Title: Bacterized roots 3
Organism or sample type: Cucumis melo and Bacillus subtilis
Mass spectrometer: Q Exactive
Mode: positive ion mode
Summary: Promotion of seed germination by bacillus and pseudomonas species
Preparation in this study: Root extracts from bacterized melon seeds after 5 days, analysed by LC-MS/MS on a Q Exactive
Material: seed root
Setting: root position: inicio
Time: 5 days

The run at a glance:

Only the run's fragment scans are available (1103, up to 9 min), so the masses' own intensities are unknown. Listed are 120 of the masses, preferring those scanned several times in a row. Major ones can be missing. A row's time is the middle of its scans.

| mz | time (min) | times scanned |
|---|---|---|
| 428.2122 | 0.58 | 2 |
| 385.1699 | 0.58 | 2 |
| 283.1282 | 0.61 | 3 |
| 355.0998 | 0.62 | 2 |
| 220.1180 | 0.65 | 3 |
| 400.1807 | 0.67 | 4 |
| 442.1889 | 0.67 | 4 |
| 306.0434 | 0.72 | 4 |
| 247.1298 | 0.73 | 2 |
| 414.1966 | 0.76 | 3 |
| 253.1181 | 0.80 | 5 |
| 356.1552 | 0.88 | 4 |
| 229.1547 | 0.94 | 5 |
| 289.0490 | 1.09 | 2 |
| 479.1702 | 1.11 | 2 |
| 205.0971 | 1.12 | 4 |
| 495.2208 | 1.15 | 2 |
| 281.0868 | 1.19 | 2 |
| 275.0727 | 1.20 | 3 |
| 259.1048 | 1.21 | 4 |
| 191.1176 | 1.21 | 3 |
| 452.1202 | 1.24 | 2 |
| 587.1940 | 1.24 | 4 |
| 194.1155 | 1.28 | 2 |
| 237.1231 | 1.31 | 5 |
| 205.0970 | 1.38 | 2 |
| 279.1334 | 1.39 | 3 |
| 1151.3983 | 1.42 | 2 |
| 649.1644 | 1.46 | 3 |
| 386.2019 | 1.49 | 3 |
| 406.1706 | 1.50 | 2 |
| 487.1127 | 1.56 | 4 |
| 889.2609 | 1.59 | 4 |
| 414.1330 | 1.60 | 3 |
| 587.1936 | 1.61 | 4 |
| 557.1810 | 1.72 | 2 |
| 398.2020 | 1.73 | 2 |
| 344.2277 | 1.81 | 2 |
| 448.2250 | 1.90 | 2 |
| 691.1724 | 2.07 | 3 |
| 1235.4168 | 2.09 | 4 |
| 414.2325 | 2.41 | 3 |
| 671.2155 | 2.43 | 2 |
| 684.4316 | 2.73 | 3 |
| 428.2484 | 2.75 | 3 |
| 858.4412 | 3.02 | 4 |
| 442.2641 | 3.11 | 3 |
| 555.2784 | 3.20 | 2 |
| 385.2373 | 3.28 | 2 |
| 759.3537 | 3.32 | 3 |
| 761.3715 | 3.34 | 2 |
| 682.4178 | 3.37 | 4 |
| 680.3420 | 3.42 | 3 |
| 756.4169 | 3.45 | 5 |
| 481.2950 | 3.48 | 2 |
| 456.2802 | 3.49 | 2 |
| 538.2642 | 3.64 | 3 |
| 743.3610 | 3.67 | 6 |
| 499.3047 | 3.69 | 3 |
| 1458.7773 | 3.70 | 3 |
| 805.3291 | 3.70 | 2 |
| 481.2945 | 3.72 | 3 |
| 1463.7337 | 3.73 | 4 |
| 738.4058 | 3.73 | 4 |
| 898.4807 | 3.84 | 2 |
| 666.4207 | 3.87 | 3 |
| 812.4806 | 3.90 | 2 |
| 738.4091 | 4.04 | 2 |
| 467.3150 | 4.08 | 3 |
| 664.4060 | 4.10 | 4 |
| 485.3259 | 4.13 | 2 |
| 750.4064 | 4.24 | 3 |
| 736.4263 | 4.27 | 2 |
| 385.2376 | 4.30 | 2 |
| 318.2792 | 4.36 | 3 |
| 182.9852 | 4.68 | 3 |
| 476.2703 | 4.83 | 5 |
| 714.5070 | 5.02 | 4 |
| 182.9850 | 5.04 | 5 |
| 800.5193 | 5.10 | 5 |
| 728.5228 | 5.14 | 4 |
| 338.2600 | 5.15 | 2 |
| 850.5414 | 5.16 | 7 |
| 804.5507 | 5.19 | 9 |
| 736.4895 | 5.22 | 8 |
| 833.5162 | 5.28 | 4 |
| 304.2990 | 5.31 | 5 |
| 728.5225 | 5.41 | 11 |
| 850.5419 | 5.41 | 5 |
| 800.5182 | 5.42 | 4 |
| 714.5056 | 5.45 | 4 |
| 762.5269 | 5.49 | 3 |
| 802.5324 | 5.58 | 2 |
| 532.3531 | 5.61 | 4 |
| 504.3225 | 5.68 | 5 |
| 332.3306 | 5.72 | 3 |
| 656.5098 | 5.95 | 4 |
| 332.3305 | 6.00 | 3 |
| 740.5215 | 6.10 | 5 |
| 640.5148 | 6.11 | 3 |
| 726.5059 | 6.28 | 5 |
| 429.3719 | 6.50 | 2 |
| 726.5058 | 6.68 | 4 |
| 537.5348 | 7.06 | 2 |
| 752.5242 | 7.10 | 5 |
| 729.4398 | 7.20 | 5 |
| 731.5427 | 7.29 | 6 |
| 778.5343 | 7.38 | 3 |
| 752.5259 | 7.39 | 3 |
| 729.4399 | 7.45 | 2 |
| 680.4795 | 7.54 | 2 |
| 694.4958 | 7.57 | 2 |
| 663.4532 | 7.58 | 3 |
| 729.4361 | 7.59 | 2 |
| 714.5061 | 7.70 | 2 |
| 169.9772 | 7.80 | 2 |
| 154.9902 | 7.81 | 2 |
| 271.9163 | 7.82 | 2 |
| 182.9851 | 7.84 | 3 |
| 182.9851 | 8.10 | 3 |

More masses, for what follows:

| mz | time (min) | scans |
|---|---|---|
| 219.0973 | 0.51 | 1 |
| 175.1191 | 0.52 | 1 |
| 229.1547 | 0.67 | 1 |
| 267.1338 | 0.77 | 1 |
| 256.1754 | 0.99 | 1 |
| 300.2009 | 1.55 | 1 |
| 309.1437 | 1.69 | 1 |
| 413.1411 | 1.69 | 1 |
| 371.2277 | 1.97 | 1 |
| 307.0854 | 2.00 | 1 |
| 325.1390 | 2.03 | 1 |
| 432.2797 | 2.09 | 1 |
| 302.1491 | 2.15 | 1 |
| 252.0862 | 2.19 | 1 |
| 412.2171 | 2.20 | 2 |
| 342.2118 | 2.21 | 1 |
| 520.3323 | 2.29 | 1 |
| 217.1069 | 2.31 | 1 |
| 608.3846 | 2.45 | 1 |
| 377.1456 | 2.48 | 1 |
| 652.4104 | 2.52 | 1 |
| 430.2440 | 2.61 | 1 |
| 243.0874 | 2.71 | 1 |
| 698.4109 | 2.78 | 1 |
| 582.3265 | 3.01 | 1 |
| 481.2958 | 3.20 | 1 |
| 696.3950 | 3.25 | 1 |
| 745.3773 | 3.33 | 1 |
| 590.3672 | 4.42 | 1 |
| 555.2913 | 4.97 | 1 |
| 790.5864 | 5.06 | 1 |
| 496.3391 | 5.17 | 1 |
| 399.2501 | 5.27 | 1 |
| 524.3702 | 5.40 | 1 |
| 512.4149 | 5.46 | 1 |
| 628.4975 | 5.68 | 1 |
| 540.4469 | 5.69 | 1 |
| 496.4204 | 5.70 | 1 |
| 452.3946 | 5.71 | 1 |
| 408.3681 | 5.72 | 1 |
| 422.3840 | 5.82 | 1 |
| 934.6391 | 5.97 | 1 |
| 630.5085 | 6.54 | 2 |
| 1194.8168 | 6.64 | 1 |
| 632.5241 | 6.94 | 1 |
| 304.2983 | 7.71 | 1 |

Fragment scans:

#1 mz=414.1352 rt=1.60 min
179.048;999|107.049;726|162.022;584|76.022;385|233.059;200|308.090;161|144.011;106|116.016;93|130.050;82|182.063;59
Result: Tentatively S-(4-Hydroxybenzyl)glutathione, NC(CCC(=O)NC(CSCc1ccc(O)cc1)C(=O)NCC(=O)O)C(=O)O or a related isomer (C17H23N3O7S, [M+H]+). Class: Carboxylic acids and derivatives.
Structure candidates for C17H23N3O7S [M+H]+, most likely first:
  S-(4-Hydroxybenzyl)glutathione, NC(CCC(=O)NC(CSCc1ccc(O)cc1)C(=O)NCC(=O)O)C(=O)O: 0.17
  NC(CCC(=O)NC(CSCc1ccccc1O)C(=O)NCC(=O)O)C(=O)O: 0.03
  other: 0.80

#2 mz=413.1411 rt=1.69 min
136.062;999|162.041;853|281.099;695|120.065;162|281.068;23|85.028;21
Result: Neutral formula C15H20N6O8 ([M+H]+); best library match N6-Threonylcarbamoyladenosine, SMILES CC(O)C(NC(=O)Nc1ncnc2c1ncn2C1OC(CO)C(O)C1O)C(=O)O.

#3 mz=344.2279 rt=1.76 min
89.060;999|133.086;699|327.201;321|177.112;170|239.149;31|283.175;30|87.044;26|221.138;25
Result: heptaethylene glycol, OCCOCCOCCOCCOCCOCCOCCO; C14H30O8, [M+NH4]+. No standard was run.
Structure candidates for C14H30O8 [M+NH4]+, most likely first:
  heptaethylene glycol, OCCOCCOCCOCCOCCOCCOCCO: 0.96
  other: 0.04

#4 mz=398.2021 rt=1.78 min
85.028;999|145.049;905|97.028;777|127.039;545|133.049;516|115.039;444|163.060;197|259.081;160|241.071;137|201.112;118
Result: Tentatively C=C(C)CCOC1OC(COC2OCC(O)C(O)C2O)C(O)C(O)C1O or a related isomer (C16H28O10, [M+NH4]+). Class: Fatty Acyls.
Structure candidates for C16H28O10 [M+NH4]+, most likely first:
  C=C(C)CCOC1OC(COC2OCC(O)C(O)C2O)C(O)C(O)C1O: 0.08
  C=C(C)CCOC1OC(COC2OC(CO)C(O)C2O)C(O)C(O)C1O: 0.05
  CCC=CCOC1OC(COC2OCC(O)C(O)C2O)C(O)C(O)C1O: 0.05
  other: 0.82

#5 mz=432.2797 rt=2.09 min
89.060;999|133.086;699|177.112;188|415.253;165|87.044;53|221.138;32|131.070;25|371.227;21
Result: Mass differences fit NH3 to 415.253. Assigned ions: 415.253 C18H39O10+, 177.112 C8H17O4+, 133.086 C6H13O3+, 89.060 C4H9O2+, 87.044 C4H7O2+. Likely Nonaethylene glycol, OCCOCCOCCOCCOCCOCCOCCOCCOCCO (C18H38O10, [M+NH4]+). Class: Organooxygen compounds.
Structure candidates for C18H38O10 [M+NH4]+, most likely first:
  Nonaethylene glycol, OCCOCCOCCOCCOCCOCCOCCOCCOCCO: 0.88
  other: 0.12

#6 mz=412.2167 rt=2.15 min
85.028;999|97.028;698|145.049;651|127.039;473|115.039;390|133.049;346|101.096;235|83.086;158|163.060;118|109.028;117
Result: Neutral formula C17H30O10 ([M+NH4]+); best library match 3-Hexenylvicianoside, SMILES CCC=CCCOC1OC(COC2OCC(O)C(O)C2O)C(O)C(O)C1O. Stereochemistry is not determined. Compound class: Lipids and lipid-like molecules / Fatty Acyls.

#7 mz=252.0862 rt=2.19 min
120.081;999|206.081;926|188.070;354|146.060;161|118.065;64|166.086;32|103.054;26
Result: Mass differences fit CH2O2 to 206.081, CH2O2 + H2O to 188.070. Likely n-carboxyacetyl-d-phenylalanine, O=C(O)CC(=O)NC(Cc1ccccc1)C(=O)O (C12H13NO5, [M+H]+). Class: Carboxylic acids and derivatives.
Structure candidates for C12H13NO5 [M+H]+, most likely first:
  n-carboxyacetyl-d-phenylalanine, O=C(O)CC(=O)NC(Cc1ccccc1)C(=O)O: 0.75
  other: 0.25

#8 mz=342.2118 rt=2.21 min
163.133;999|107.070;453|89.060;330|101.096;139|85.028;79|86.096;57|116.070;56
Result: Likely CCCCOCCOCCOC1OC(CO)C(O)C(O)C1O or a close isomer (C14H28O8, [M+NH4]+). Class: Organooxygen compounds.

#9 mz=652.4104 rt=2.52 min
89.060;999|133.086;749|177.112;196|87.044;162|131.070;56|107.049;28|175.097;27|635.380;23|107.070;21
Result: Formula C28H58O15, ion [M+NH4]+. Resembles HO-PEG14-OH (OCCOCCOCCOCCOCCOCCOCCOCCOCCOCCOCCOCCOCCOCCO) but not peak for peak; possibly an isomer.

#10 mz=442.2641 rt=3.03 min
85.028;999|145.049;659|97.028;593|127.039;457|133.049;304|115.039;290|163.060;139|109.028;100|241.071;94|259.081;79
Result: Assigned ions: 145.049 C6H9O4+, 97.028 C5H5O2+, 85.028 C4H5O2+. [M+NH4]+, C19H36O10, CCCCCCCCOC1OC(COC2OCC(O)C(O)C2O)C(O)C(O)C1O, 2-octoxy-6-[[(2S,3R,4S,5R)-3,4,5-trihydroxyoxan-2-yl]oxymethyl]oxane-3,4,5-triol [level 2] Regioisomers cannot be ruled out by MS2.

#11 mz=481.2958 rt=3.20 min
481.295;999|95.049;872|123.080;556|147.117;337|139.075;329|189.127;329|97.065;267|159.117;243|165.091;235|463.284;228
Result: Mass differences fit H2O to 463.284. Likely Cucurbitacin D, CC(C)(O)C=CC(=O)C(C)(O)C1C(O)CC2(C)C3CC=C4C(CC(O)C(=O)C4(C)C)C3(C)C(=O)CC12C or a close isomer (C30H44O7, [M+H-2H2O]+). Class: Steroids and steroid derivatives.
Structure candidates, most likely first:
  Cucurbitacin D, CC(C)(O)C=CC(=O)C(C)(O)C1C(O)CC2(C)C3CC=C4C(CC(O)C(=O)C4(C)C)C3(C)C(=O)CC12C as [M+H-2H2O]+: 0.25
  C=C(C)C=CC(=O)C(C)(O)C1C(O)CC2(C)C3CC=C4C(CC(O)C(=O)C4(C)C)C3(C)C(=O)CC12C as [M+H-H2O]+: 0.13
  other: 0.62

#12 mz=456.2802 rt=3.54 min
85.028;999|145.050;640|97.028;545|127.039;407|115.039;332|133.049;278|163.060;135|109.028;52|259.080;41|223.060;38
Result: Assigned ions: 145.050 C6H9O4+, 127.039 C6H7O3+, 97.028 C5H5O2+, 85.028 C4H5O2+. Tentatively CCCCCCCCOC1OC(COC2OC(C)C(O)C(O)C2O)C(O)C(O)C1O or a related isomer (C20H38O10, [M+NH4]+). Class: Fatty Acyls.

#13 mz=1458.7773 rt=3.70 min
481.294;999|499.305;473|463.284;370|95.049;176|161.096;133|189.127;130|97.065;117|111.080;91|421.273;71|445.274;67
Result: Tentatively Cucurbitacin B 2-O-beta-D-glucoside, CC(=O)OC(C)(C)C=CC(=O)C(C)(O)C1C(O)CC2(C)C3CC=C4C(CC(OC5OC(CO)C(O)C(O)C5O)C(=O)C4(C)C)C3(C)C(=O)CC12C or a related isomer (C38H56O13, [2M+NH4]+). This ion alone may not settle the call.

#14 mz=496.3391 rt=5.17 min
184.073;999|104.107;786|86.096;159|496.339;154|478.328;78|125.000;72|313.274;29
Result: Lipid: LPC 16:0 (C24H50NO7P, [M+H]+).

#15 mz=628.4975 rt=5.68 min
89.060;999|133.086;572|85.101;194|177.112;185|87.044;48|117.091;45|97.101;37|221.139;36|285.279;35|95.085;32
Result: Tentatively CCCCCCCCCCCCCCOCCOCCOCCOCCOCCOCCOCCOCCOCCO or a related isomer (C32H66O10, [M+NH4]+). Class: Organooxygen compounds.

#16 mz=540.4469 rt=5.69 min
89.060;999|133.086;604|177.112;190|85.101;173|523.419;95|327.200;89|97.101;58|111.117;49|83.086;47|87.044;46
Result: Peaks explained: 523.419 C28H59O8+, 85.101 C6H13+. Tentatively CCCCCCCCCCCCCCOCCOCCOCCOCCOCCOCCOCCO or a related isomer (C28H58O8, [M+NH4]+). Class: Organooxygen compounds.

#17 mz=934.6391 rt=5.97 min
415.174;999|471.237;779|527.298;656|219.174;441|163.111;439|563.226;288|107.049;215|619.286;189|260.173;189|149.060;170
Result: Likely CC(C)(C)c1cc(CCC(=O)OCC(CO)(COC(=O)CCc2cc(C(C)(C)C)c(O)c(C(C)(C)C)c2)COC(=O)CCc2cc(C(C)(C)C)c(O)c(C(C)(C)C)c2)cc(C(C)(C)C)c1O (C56H84O10, [M+NH4]+).
Structure candidates for C56H84O10 [M+NH4]+, most likely first:
  CC(C)(C)c1cc(CCC(=O)OCC(CO)(COC(=O)CCc2cc(C(C)(C)C)c(O)c(C(C)(C)C)c2)COC(=O)CCc2cc(C(C)(C)C)c(O)c(C(C)(C)C)c2)cc(C(C)(C)C)c1O: 0.73
  other: 0.27

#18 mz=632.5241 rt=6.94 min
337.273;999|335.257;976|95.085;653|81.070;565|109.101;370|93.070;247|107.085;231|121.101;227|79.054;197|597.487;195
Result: The fragments point to diacylglycerol: DG 18:2_18:3, C39H66O5, [M+NH4]+.

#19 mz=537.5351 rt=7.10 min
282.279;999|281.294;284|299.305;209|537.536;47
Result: Likely N-[2-(hexadecanoylamino)ethyl]hexadecanamide, CCCCCCCCCCCCCCCC(=O)NCCNC(=O)CCCCCCCCCCCCCCC or a close isomer (C34H68N2O2, [M+H]+). Class: Fatty Acyls.

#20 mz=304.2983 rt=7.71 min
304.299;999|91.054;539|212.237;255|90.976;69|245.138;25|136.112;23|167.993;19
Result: [M]+ of C21H38N: Benzododecinium, CCCCCCCCCCCC[N+](C)(C)Cc1ccccc1, or an isomer much like it.

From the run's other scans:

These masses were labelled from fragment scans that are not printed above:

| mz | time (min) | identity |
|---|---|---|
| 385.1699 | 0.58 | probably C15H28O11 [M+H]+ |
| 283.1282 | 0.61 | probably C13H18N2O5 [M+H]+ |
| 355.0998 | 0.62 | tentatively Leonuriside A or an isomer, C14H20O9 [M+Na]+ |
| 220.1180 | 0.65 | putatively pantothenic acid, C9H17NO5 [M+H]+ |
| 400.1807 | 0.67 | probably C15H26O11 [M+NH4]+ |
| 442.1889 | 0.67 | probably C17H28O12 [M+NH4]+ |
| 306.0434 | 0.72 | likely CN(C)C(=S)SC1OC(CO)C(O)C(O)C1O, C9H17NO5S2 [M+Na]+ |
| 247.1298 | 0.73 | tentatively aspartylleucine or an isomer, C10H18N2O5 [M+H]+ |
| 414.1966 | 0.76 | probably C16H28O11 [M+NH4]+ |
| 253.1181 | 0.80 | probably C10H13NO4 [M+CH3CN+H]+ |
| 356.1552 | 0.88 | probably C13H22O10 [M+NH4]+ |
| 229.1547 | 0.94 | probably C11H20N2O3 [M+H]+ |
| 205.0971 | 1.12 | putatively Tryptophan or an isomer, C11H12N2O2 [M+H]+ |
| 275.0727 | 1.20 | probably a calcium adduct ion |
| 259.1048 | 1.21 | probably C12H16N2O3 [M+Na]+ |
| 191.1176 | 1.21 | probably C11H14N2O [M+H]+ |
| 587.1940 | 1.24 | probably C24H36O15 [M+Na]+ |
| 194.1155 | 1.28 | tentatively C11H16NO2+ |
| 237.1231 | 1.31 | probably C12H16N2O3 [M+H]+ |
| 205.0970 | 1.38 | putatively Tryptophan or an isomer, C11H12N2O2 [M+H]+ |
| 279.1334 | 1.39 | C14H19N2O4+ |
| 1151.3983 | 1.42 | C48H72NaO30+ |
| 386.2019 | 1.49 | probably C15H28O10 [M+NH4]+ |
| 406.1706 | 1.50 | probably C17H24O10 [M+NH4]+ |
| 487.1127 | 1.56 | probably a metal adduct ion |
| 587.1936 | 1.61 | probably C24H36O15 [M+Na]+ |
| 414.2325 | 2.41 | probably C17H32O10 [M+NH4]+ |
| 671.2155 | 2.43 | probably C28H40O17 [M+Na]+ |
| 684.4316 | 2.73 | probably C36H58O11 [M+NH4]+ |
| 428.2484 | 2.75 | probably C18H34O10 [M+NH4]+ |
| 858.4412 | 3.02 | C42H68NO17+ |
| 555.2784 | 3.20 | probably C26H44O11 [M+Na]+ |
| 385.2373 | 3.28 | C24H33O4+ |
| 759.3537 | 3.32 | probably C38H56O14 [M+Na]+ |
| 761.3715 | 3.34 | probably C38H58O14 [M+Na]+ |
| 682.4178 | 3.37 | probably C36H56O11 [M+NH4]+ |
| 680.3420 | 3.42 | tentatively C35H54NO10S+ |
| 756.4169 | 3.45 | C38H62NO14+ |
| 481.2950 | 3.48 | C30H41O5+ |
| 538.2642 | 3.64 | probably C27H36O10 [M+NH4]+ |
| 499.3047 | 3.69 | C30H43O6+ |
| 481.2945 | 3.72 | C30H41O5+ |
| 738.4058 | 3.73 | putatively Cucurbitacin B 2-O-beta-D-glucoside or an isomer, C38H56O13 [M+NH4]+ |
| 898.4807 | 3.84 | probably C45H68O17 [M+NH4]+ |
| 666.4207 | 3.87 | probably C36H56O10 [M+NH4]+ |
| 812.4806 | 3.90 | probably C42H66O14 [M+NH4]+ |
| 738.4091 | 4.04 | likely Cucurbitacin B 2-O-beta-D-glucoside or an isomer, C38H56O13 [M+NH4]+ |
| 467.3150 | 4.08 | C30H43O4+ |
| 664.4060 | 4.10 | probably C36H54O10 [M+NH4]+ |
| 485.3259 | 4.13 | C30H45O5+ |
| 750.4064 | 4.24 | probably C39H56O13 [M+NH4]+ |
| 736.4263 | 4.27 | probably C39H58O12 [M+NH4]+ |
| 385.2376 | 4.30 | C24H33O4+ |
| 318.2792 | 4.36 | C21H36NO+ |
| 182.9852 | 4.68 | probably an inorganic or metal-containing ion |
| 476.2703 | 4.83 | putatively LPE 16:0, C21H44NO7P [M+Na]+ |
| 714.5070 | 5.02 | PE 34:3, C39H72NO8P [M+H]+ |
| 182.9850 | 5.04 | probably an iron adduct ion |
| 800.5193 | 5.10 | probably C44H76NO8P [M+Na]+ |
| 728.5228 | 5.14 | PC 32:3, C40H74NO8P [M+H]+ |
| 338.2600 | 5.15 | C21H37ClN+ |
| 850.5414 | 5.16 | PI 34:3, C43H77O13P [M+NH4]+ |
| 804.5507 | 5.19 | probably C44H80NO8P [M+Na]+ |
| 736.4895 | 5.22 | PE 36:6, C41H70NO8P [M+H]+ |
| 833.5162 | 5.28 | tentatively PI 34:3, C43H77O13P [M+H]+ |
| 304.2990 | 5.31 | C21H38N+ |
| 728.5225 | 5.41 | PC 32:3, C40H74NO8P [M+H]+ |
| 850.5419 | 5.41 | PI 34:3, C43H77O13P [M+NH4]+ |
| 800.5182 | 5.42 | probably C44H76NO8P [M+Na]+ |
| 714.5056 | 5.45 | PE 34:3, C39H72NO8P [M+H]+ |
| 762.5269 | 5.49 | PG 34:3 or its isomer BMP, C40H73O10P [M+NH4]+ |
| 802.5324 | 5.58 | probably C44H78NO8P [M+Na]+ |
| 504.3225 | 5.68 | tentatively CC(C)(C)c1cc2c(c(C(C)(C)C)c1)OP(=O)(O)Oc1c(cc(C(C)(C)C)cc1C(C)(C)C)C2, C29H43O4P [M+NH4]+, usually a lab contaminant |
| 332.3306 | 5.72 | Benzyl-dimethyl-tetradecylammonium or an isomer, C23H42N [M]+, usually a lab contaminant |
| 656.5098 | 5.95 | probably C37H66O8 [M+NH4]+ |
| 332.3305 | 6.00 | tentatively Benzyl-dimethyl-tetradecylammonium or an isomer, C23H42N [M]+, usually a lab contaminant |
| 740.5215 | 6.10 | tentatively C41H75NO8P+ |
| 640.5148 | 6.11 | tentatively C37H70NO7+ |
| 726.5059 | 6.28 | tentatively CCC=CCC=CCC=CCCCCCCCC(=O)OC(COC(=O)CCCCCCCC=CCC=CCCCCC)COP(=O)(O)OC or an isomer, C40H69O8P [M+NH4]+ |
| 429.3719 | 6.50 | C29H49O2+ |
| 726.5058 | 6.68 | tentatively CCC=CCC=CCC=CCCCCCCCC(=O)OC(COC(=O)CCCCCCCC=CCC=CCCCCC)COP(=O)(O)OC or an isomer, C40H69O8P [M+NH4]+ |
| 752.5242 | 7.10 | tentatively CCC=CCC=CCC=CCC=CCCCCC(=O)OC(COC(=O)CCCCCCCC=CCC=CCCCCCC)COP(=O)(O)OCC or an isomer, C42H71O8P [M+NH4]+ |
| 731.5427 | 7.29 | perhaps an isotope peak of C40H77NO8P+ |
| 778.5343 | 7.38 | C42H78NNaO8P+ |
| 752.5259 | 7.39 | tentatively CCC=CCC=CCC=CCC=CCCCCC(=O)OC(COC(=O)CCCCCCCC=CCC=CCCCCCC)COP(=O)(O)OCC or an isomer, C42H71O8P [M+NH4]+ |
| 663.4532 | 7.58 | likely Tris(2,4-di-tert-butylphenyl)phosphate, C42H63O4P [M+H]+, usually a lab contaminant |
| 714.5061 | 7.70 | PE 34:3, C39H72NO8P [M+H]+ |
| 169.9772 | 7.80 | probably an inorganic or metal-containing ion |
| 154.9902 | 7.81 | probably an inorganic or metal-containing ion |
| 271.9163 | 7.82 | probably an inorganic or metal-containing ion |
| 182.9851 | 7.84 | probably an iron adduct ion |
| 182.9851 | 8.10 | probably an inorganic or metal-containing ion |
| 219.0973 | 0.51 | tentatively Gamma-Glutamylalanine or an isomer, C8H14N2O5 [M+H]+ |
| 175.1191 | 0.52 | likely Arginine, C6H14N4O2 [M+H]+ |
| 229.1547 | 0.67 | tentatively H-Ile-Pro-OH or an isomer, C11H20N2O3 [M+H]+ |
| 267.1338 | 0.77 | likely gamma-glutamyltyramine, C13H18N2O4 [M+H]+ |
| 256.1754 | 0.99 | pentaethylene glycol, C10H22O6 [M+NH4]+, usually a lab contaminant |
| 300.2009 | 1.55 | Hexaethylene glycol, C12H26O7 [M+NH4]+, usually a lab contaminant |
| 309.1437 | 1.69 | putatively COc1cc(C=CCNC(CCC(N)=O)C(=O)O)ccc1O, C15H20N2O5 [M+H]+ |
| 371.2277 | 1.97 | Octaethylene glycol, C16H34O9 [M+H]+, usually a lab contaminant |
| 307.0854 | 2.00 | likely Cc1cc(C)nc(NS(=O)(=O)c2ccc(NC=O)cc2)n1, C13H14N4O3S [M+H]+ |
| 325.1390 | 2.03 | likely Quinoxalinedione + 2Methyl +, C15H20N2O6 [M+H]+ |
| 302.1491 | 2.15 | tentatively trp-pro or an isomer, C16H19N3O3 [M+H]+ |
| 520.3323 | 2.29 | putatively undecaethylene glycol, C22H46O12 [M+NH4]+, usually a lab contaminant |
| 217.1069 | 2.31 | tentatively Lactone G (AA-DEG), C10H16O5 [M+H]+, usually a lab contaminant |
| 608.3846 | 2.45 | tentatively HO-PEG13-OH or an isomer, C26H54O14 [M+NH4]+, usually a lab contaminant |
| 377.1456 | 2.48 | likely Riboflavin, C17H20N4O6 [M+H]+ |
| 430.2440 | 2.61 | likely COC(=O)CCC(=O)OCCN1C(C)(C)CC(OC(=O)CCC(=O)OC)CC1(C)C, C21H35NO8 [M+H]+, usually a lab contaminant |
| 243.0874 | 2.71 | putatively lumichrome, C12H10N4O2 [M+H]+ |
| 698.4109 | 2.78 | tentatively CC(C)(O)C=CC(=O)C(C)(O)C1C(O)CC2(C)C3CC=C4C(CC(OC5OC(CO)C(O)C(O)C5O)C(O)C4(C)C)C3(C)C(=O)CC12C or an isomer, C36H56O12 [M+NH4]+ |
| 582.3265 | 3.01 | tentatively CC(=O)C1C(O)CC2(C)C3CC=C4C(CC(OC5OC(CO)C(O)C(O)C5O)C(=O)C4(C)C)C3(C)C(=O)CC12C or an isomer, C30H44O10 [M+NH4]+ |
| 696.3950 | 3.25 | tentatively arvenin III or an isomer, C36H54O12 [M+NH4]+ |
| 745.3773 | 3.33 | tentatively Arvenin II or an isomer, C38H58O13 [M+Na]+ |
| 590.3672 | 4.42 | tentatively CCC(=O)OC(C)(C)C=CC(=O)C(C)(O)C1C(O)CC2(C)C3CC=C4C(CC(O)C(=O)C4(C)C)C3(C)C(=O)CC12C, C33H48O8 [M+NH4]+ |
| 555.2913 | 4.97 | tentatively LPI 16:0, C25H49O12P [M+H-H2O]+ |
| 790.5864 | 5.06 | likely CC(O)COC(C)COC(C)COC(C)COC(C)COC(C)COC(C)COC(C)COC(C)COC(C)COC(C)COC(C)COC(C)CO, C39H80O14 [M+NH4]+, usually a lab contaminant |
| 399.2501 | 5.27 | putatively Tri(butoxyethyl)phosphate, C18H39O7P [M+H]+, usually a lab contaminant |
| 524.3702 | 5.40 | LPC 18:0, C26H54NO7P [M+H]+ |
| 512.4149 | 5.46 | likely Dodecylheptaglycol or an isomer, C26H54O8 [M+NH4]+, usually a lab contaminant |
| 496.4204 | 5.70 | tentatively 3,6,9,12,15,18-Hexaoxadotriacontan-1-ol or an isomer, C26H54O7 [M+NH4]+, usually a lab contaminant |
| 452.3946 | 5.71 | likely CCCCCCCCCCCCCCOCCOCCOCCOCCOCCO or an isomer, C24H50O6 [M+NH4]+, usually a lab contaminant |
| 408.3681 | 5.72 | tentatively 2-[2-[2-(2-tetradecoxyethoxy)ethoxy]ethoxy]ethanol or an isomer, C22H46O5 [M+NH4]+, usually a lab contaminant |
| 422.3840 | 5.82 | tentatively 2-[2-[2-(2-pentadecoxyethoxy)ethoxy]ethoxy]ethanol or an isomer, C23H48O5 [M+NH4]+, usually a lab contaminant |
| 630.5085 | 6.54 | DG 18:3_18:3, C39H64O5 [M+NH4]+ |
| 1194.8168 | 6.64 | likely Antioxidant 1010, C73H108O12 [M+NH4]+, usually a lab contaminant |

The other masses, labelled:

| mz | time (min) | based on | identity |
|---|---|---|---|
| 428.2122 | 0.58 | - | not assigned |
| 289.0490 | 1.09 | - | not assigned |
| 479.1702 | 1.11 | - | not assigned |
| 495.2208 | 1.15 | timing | probably [2M+Na]+ of the molecule that gives 259.1048 (C12H16N2O3) |
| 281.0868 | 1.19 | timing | probably [M+2Na-H]+ of the molecule that gives 259.1048 (C12H16N2O3) |
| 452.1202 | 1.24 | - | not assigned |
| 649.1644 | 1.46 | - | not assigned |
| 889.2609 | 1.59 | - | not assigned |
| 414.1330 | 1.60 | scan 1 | tentatively S-(4-Hydroxybenzyl)glutathione or an isomer, C17H23N3O7S [M+H]+ |
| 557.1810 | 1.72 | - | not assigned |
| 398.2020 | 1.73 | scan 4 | tentatively C=C(C)CCOC1OC(COC2OCC(O)C(O)C2O)C(O)C(O)C1O or an isomer, C16H28O10 [M+NH4]+ |
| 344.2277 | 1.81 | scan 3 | heptaethylene glycol, C14H30O8 [M+NH4]+, usually a lab contaminant |
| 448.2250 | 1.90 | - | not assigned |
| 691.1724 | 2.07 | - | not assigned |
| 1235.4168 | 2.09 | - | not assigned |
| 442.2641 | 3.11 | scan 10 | putatively 2-octoxy-6-[[(2S,3R,4S,5R)-3,4,5-trihydroxyoxan-2-yl]oxymethyl]oxane-3,4,5-triol or an isomer, C19H36O10 [M+NH4]+ |
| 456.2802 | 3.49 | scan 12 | tentatively CCCCCCCCOC1OC(COC2OC(C)C(O)C(O)C2O)C(O)C(O)C1O or an isomer, C20H38O10 [M+NH4]+ |
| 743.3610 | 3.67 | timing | probably [M+Na]+ of the molecule that gives 738.4058 (putatively Cucurbitacin B 2-O-beta-D-glucoside or an isomer) |
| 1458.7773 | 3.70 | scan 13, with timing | probably [2M+NH4]+ of the molecule that gives 738.4058 (putatively Cucurbitacin B 2-O-beta-D-glucoside or an isomer) |
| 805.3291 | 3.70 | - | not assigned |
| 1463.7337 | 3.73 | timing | probably [2M+Na]+ of the molecule that gives 738.4058 (putatively Cucurbitacin B 2-O-beta-D-glucoside or an isomer) |
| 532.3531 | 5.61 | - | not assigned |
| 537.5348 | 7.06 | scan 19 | likely N-[2-(hexadecanoylamino)ethyl]hexadecanamide or an isomer, C34H68N2O2 [M+H]+, usually a lab contaminant |
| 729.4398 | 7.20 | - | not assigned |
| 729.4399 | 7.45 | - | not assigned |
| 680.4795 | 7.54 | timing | probably [M+NH4]+ of the molecule that gives 663.4532 (likely Tris(2,4-di-tert-butylphenyl)phosphate), usually a lab contaminant |
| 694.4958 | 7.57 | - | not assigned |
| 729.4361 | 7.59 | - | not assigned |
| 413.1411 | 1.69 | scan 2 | putatively N6-Threonylcarbamoyladenosine, C15H20N6O8 [M+H]+ |
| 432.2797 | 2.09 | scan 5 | likely Nonaethylene glycol, C18H38O10 [M+NH4]+, usually a lab contaminant |
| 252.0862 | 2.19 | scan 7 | likely n-carboxyacetyl-d-phenylalanine, C12H13NO5 [M+H]+ |
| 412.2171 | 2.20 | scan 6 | putatively 3-Hexenylvicianoside or an isomer, C17H30O10 [M+NH4]+ |
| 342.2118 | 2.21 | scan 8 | likely CCCCOCCOCCOC1OC(CO)C(O)C(O)C1O or an isomer, C14H28O8 [M+NH4]+, usually a lab contaminant |
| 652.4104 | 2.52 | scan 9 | tentatively HO-PEG14-OH or an isomer, C28H58O15 [M+NH4]+, usually a lab contaminant |
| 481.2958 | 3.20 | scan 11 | likely Cucurbitacin D or an isomer, C30H44O7 [M+H-2H2O]+ |
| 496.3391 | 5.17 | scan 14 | LPC 16:0, C24H50NO7P [M+H]+ |
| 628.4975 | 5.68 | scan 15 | tentatively CCCCCCCCCCCCCCOCCOCCOCCOCCOCCOCCOCCOCCOCCO or an isomer, C32H66O10 [M+NH4]+, usually a lab contaminant |
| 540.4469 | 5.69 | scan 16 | tentatively CCCCCCCCCCCCCCOCCOCCOCCOCCOCCOCCOCCO or an isomer, C28H58O8 [M+NH4]+, usually a lab contaminant |
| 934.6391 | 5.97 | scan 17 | likely CC(C)(C)c1cc(CCC(=O)OCC(CO)(COC(=O)CCc2cc(C(C)(C)C)c(O)c(C(C)(C)C)c2)COC(=O)CCc2cc(C(C)(C)C)c(O)c(C(C)(C)C)c2)cc(C(C)(C)C)c1O, C56H84O10 [M+NH4]+, usually a lab contaminant |
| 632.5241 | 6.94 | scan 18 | DG 18:2_18:3, C39H66O5 [M+NH4]+ |
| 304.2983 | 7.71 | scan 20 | Benzododecinium or an isomer, C21H38N [M]+, usually a lab contaminant |

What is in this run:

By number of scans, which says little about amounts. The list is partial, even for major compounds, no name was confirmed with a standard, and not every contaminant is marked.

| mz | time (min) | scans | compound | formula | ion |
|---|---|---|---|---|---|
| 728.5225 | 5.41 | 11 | PC 32:3 | C40H74NO8P | [M+H]+ |
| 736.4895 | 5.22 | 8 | PE 36:6 | C41H70NO8P | [M+H]+ |
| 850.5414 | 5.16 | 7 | PI 34:3 | C43H77O13P | [M+NH4]+ |
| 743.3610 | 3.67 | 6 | putatively Cucurbitacin B 2-O-beta-D-glucoside or an isomer | C38H56O13 | probably [M+Na]+ |
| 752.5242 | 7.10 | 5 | tentatively CCC=CCC=CCC=CCC=CCCCCC(=O)OC(COC(=O)CCCCCCCC=CCC=CCCCCCC)COP(=O)(O)OCC or an isomer | C42H71O8P | [M+NH4]+ |
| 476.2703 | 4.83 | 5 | putatively LPE 16:0 | C21H44NO7P | [M+Na]+ |
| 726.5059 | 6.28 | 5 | tentatively CCC=CCC=CCC=CCCCCCCCC(=O)OC(COC(=O)CCCCCCCC=CCC=CCCCCC)COP(=O)(O)OC or an isomer | C40H69O8P | [M+NH4]+ |
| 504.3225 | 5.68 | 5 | tentatively CC(C)(C)c1cc2c(c(C(C)(C)C)c1)OP(=O)(O)Oc1c(cc(C(C)(C)C)cc1C(C)(C)C)C2, usually a lab contaminant | C29H43O4P | [M+NH4]+ |
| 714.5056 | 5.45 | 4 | PE 34:3 | C39H72NO8P | [M+H]+ |
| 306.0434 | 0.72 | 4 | likely CN(C)C(=S)SC1OC(CO)C(O)C(O)C1O | C9H17NO5S2 | [M+Na]+ |
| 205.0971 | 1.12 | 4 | putatively Tryptophan or an isomer | C11H12N2O2 | [M+H]+ |
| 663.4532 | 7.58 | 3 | likely Tris(2,4-di-tert-butylphenyl)phosphate, usually a lab contaminant | C42H63O4P | [M+H]+ |
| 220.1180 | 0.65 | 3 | putatively pantothenic acid | C9H17NO5 | [M+H]+ |
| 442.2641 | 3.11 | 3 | putatively 2-octoxy-6-[[(2S,3R,4S,5R)-3,4,5-trihydroxyoxan-2-yl]oxymethyl]oxane-3,4,5-triol or an isomer | C19H36O10 | [M+NH4]+ |
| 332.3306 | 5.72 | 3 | Benzyl-dimethyl-tetradecylammonium or an isomer, usually a lab contaminant | C23H42N | [M]+ |
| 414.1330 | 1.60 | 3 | tentatively S-(4-Hydroxybenzyl)glutathione or an isomer | C17H23N3O7S | [M+H]+ |
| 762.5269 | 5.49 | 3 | PG 34:3 or its isomer BMP | C40H73O10P | [M+NH4]+ |
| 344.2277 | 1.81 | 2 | heptaethylene glycol, usually a lab contaminant | C14H30O8 | [M+NH4]+ |
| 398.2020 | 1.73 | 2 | tentatively C=C(C)CCOC1OC(COC2OCC(O)C(O)C2O)C(O)C(O)C1O or an isomer | C16H28O10 | [M+NH4]+ |
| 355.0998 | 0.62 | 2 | tentatively Leonuriside A or an isomer | C14H20O9 | [M+Na]+ |
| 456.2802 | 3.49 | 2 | tentatively CCCCCCCCOC1OC(COC2OC(C)C(O)C(O)C2O)C(O)C(O)C1O or an isomer | C20H38O10 | [M+NH4]+ |
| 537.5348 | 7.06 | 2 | likely N-[2-(hexadecanoylamino)ethyl]hexadecanamide or an isomer, usually a lab contaminant | C34H68N2O2 | [M+H]+ |
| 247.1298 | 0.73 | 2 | tentatively aspartylleucine or an isomer | C10H18N2O5 | [M+H]+ |
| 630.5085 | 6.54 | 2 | DG 18:3_18:3 | C39H64O5 | [M+NH4]+ |
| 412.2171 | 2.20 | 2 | putatively 3-Hexenylvicianoside or an isomer | C17H30O10 | [M+NH4]+ |
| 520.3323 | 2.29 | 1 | putatively undecaethylene glycol, usually a lab contaminant | C22H46O12 | [M+NH4]+ |
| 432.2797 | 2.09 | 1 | likely Nonaethylene glycol, usually a lab contaminant | C18H38O10 | [M+NH4]+ |
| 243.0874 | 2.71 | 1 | putatively lumichrome | C12H10N4O2 | [M+H]+ |
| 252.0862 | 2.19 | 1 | likely n-carboxyacetyl-d-phenylalanine | C12H13NO5 | [M+H]+ |
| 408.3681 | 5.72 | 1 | tentatively 2-[2-[2-(2-tetradecoxyethoxy)ethoxy]ethoxy]ethanol or an isomer, usually a lab contaminant | C22H46O5 | [M+NH4]+ |
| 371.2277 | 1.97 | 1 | Octaethylene glycol, usually a lab contaminant | C16H34O9 | [M+H]+ |
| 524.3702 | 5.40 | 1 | LPC 18:0 | C26H54NO7P | [M+H]+ |
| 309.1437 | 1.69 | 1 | putatively COc1cc(C=CCNC(CCC(N)=O)C(=O)O)ccc1O | C15H20N2O5 | [M+H]+ |
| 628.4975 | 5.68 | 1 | tentatively CCCCCCCCCCCCCCOCCOCCOCCOCCOCCOCCOCCOCCOCCO or an isomer, usually a lab contaminant | C32H66O10 | [M+NH4]+ |
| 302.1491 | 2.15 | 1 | tentatively trp-pro or an isomer | C16H19N3O3 | [M+H]+ |
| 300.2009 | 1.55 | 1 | Hexaethylene glycol, usually a lab contaminant | C12H26O7 | [M+NH4]+ |
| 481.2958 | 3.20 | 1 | likely Cucurbitacin D or an isomer | C30H44O7 | [M+H-2H2O]+ |
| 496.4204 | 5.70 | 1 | tentatively 3,6,9,12,15,18-Hexaoxadotriacontan-1-ol or an isomer, usually a lab contaminant | C26H54O7 | [M+NH4]+ |
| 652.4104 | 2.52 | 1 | tentatively HO-PEG14-OH or an isomer, usually a lab contaminant | C28H58O15 | [M+NH4]+ |
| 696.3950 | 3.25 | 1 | tentatively arvenin III or an isomer | C36H54O12 | [M+NH4]+ |
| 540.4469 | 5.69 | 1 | tentatively CCCCCCCCCCCCCCOCCOCCOCCOCCOCCOCCOCCO or an isomer, usually a lab contaminant | C28H58O8 | [M+NH4]+ |
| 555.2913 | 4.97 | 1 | tentatively LPI 16:0 | C25H49O12P | [M+H-H2O]+ |
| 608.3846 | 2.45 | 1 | tentatively HO-PEG13-OH or an isomer, usually a lab contaminant | C26H54O14 | [M+NH4]+ |
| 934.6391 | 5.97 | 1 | likely CC(C)(C)c1cc(CCC(=O)OCC(CO)(COC(=O)CCc2cc(C(C)(C)C)c(O)c(C(C)(C)C)c2)COC(=O)CCc2cc(C(C)(C)C)c(O)c(C(C)(C)C)c2)cc(C(C)(C)C)c1O, usually a lab contaminant | C56H84O10 | [M+NH4]+ |
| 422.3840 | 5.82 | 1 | tentatively 2-[2-[2-(2-pentadecoxyethoxy)ethoxy]ethoxy]ethanol or an isomer, usually a lab contaminant | C23H48O5 | [M+NH4]+ |
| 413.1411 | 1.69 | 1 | putatively N6-Threonylcarbamoyladenosine | C15H20N6O8 | [M+H]+ |
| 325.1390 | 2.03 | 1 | likely Quinoxalinedione + 2Methyl + | C15H20N2O6 | [M+H]+ |
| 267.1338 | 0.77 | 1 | likely gamma-glutamyltyramine | C13H18N2O4 | [M+H]+ |
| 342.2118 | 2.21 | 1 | likely CCCCOCCOCCOC1OC(CO)C(O)C(O)C1O or an isomer, usually a lab contaminant | C14H28O8 | [M+NH4]+ |
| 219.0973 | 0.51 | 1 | tentatively Gamma-Glutamylalanine or an isomer | C8H14N2O5 | [M+H]+ |
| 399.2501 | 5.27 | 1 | putatively Tri(butoxyethyl)phosphate, usually a lab contaminant | C18H39O7P | [M+H]+ |
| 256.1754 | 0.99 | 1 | pentaethylene glycol, usually a lab contaminant | C10H22O6 | [M+NH4]+ |
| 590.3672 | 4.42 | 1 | tentatively CCC(=O)OC(C)(C)C=CC(=O)C(C)(O)C1C(O)CC2(C)C3CC=C4C(CC(O)C(=O)C4(C)C)C3(C)C(=O)CC12C | C33H48O8 | [M+NH4]+ |
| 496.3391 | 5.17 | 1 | LPC 16:0 | C24H50NO7P | [M+H]+ |
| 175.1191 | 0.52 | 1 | likely Arginine | C6H14N4O2 | [M+H]+ |
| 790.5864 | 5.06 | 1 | likely CC(O)COC(C)COC(C)COC(C)COC(C)COC(C)COC(C)COC(C)COC(C)COC(C)COC(C)COC(C)COC(C)CO, usually a lab contaminant | C39H80O14 | [M+NH4]+ |
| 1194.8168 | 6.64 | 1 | likely Antioxidant 1010, usually a lab contaminant | C73H108O12 | [M+NH4]+ |
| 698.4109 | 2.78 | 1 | tentatively CC(C)(O)C=CC(=O)C(C)(O)C1C(O)CC2(C)C3CC=C4C(CC(OC5OC(CO)C(O)C(O)C5O)C(O)C4(C)C)C3(C)C(=O)CC12C or an isomer | C36H56O12 | [M+NH4]+ |
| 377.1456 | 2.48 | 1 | likely Riboflavin | C17H20N4O6 | [M+H]+ |
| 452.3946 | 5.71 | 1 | likely CCCCCCCCCCCCCCOCCOCCOCCOCCOCCO or an isomer, usually a lab contaminant | C24H50O6 | [M+NH4]+ |
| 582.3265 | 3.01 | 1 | tentatively CC(=O)C1C(O)CC2(C)C3CC=C4C(CC(OC5OC(CO)C(O)C(O)C5O)C(=O)C4(C)C)C3(C)C(=O)CC12C or an isomer | C30H44O10 | [M+NH4]+ |
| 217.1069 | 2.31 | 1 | tentatively Lactone G (AA-DEG), usually a lab contaminant | C10H16O5 | [M+H]+ |
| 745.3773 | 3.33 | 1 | tentatively Arvenin II or an isomer | C38H58O13 | [M+Na]+ |
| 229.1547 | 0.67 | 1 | tentatively H-Ile-Pro-OH or an isomer | C11H20N2O3 | [M+H]+ |
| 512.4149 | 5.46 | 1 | likely Dodecylheptaglycol or an isomer, usually a lab contaminant | C26H54O8 | [M+NH4]+ |
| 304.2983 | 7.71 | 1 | Benzododecinium or an isomer, usually a lab contaminant | C21H38N | [M]+ |
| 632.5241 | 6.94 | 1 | DG 18:2_18:3 | C39H66O5 | [M+NH4]+ |
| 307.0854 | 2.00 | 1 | likely Cc1cc(C)nc(NS(=O)(=O)c2ccc(NC=O)cc2)n1 | C13H14N4O3S | [M+H]+ |
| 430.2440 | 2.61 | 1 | likely COC(=O)CCC(=O)OCCN1C(C)(C)CC(OC(=O)CCC(=O)OC)CC1(C)C, usually a lab contaminant | C21H35NO8 | [M+H]+ |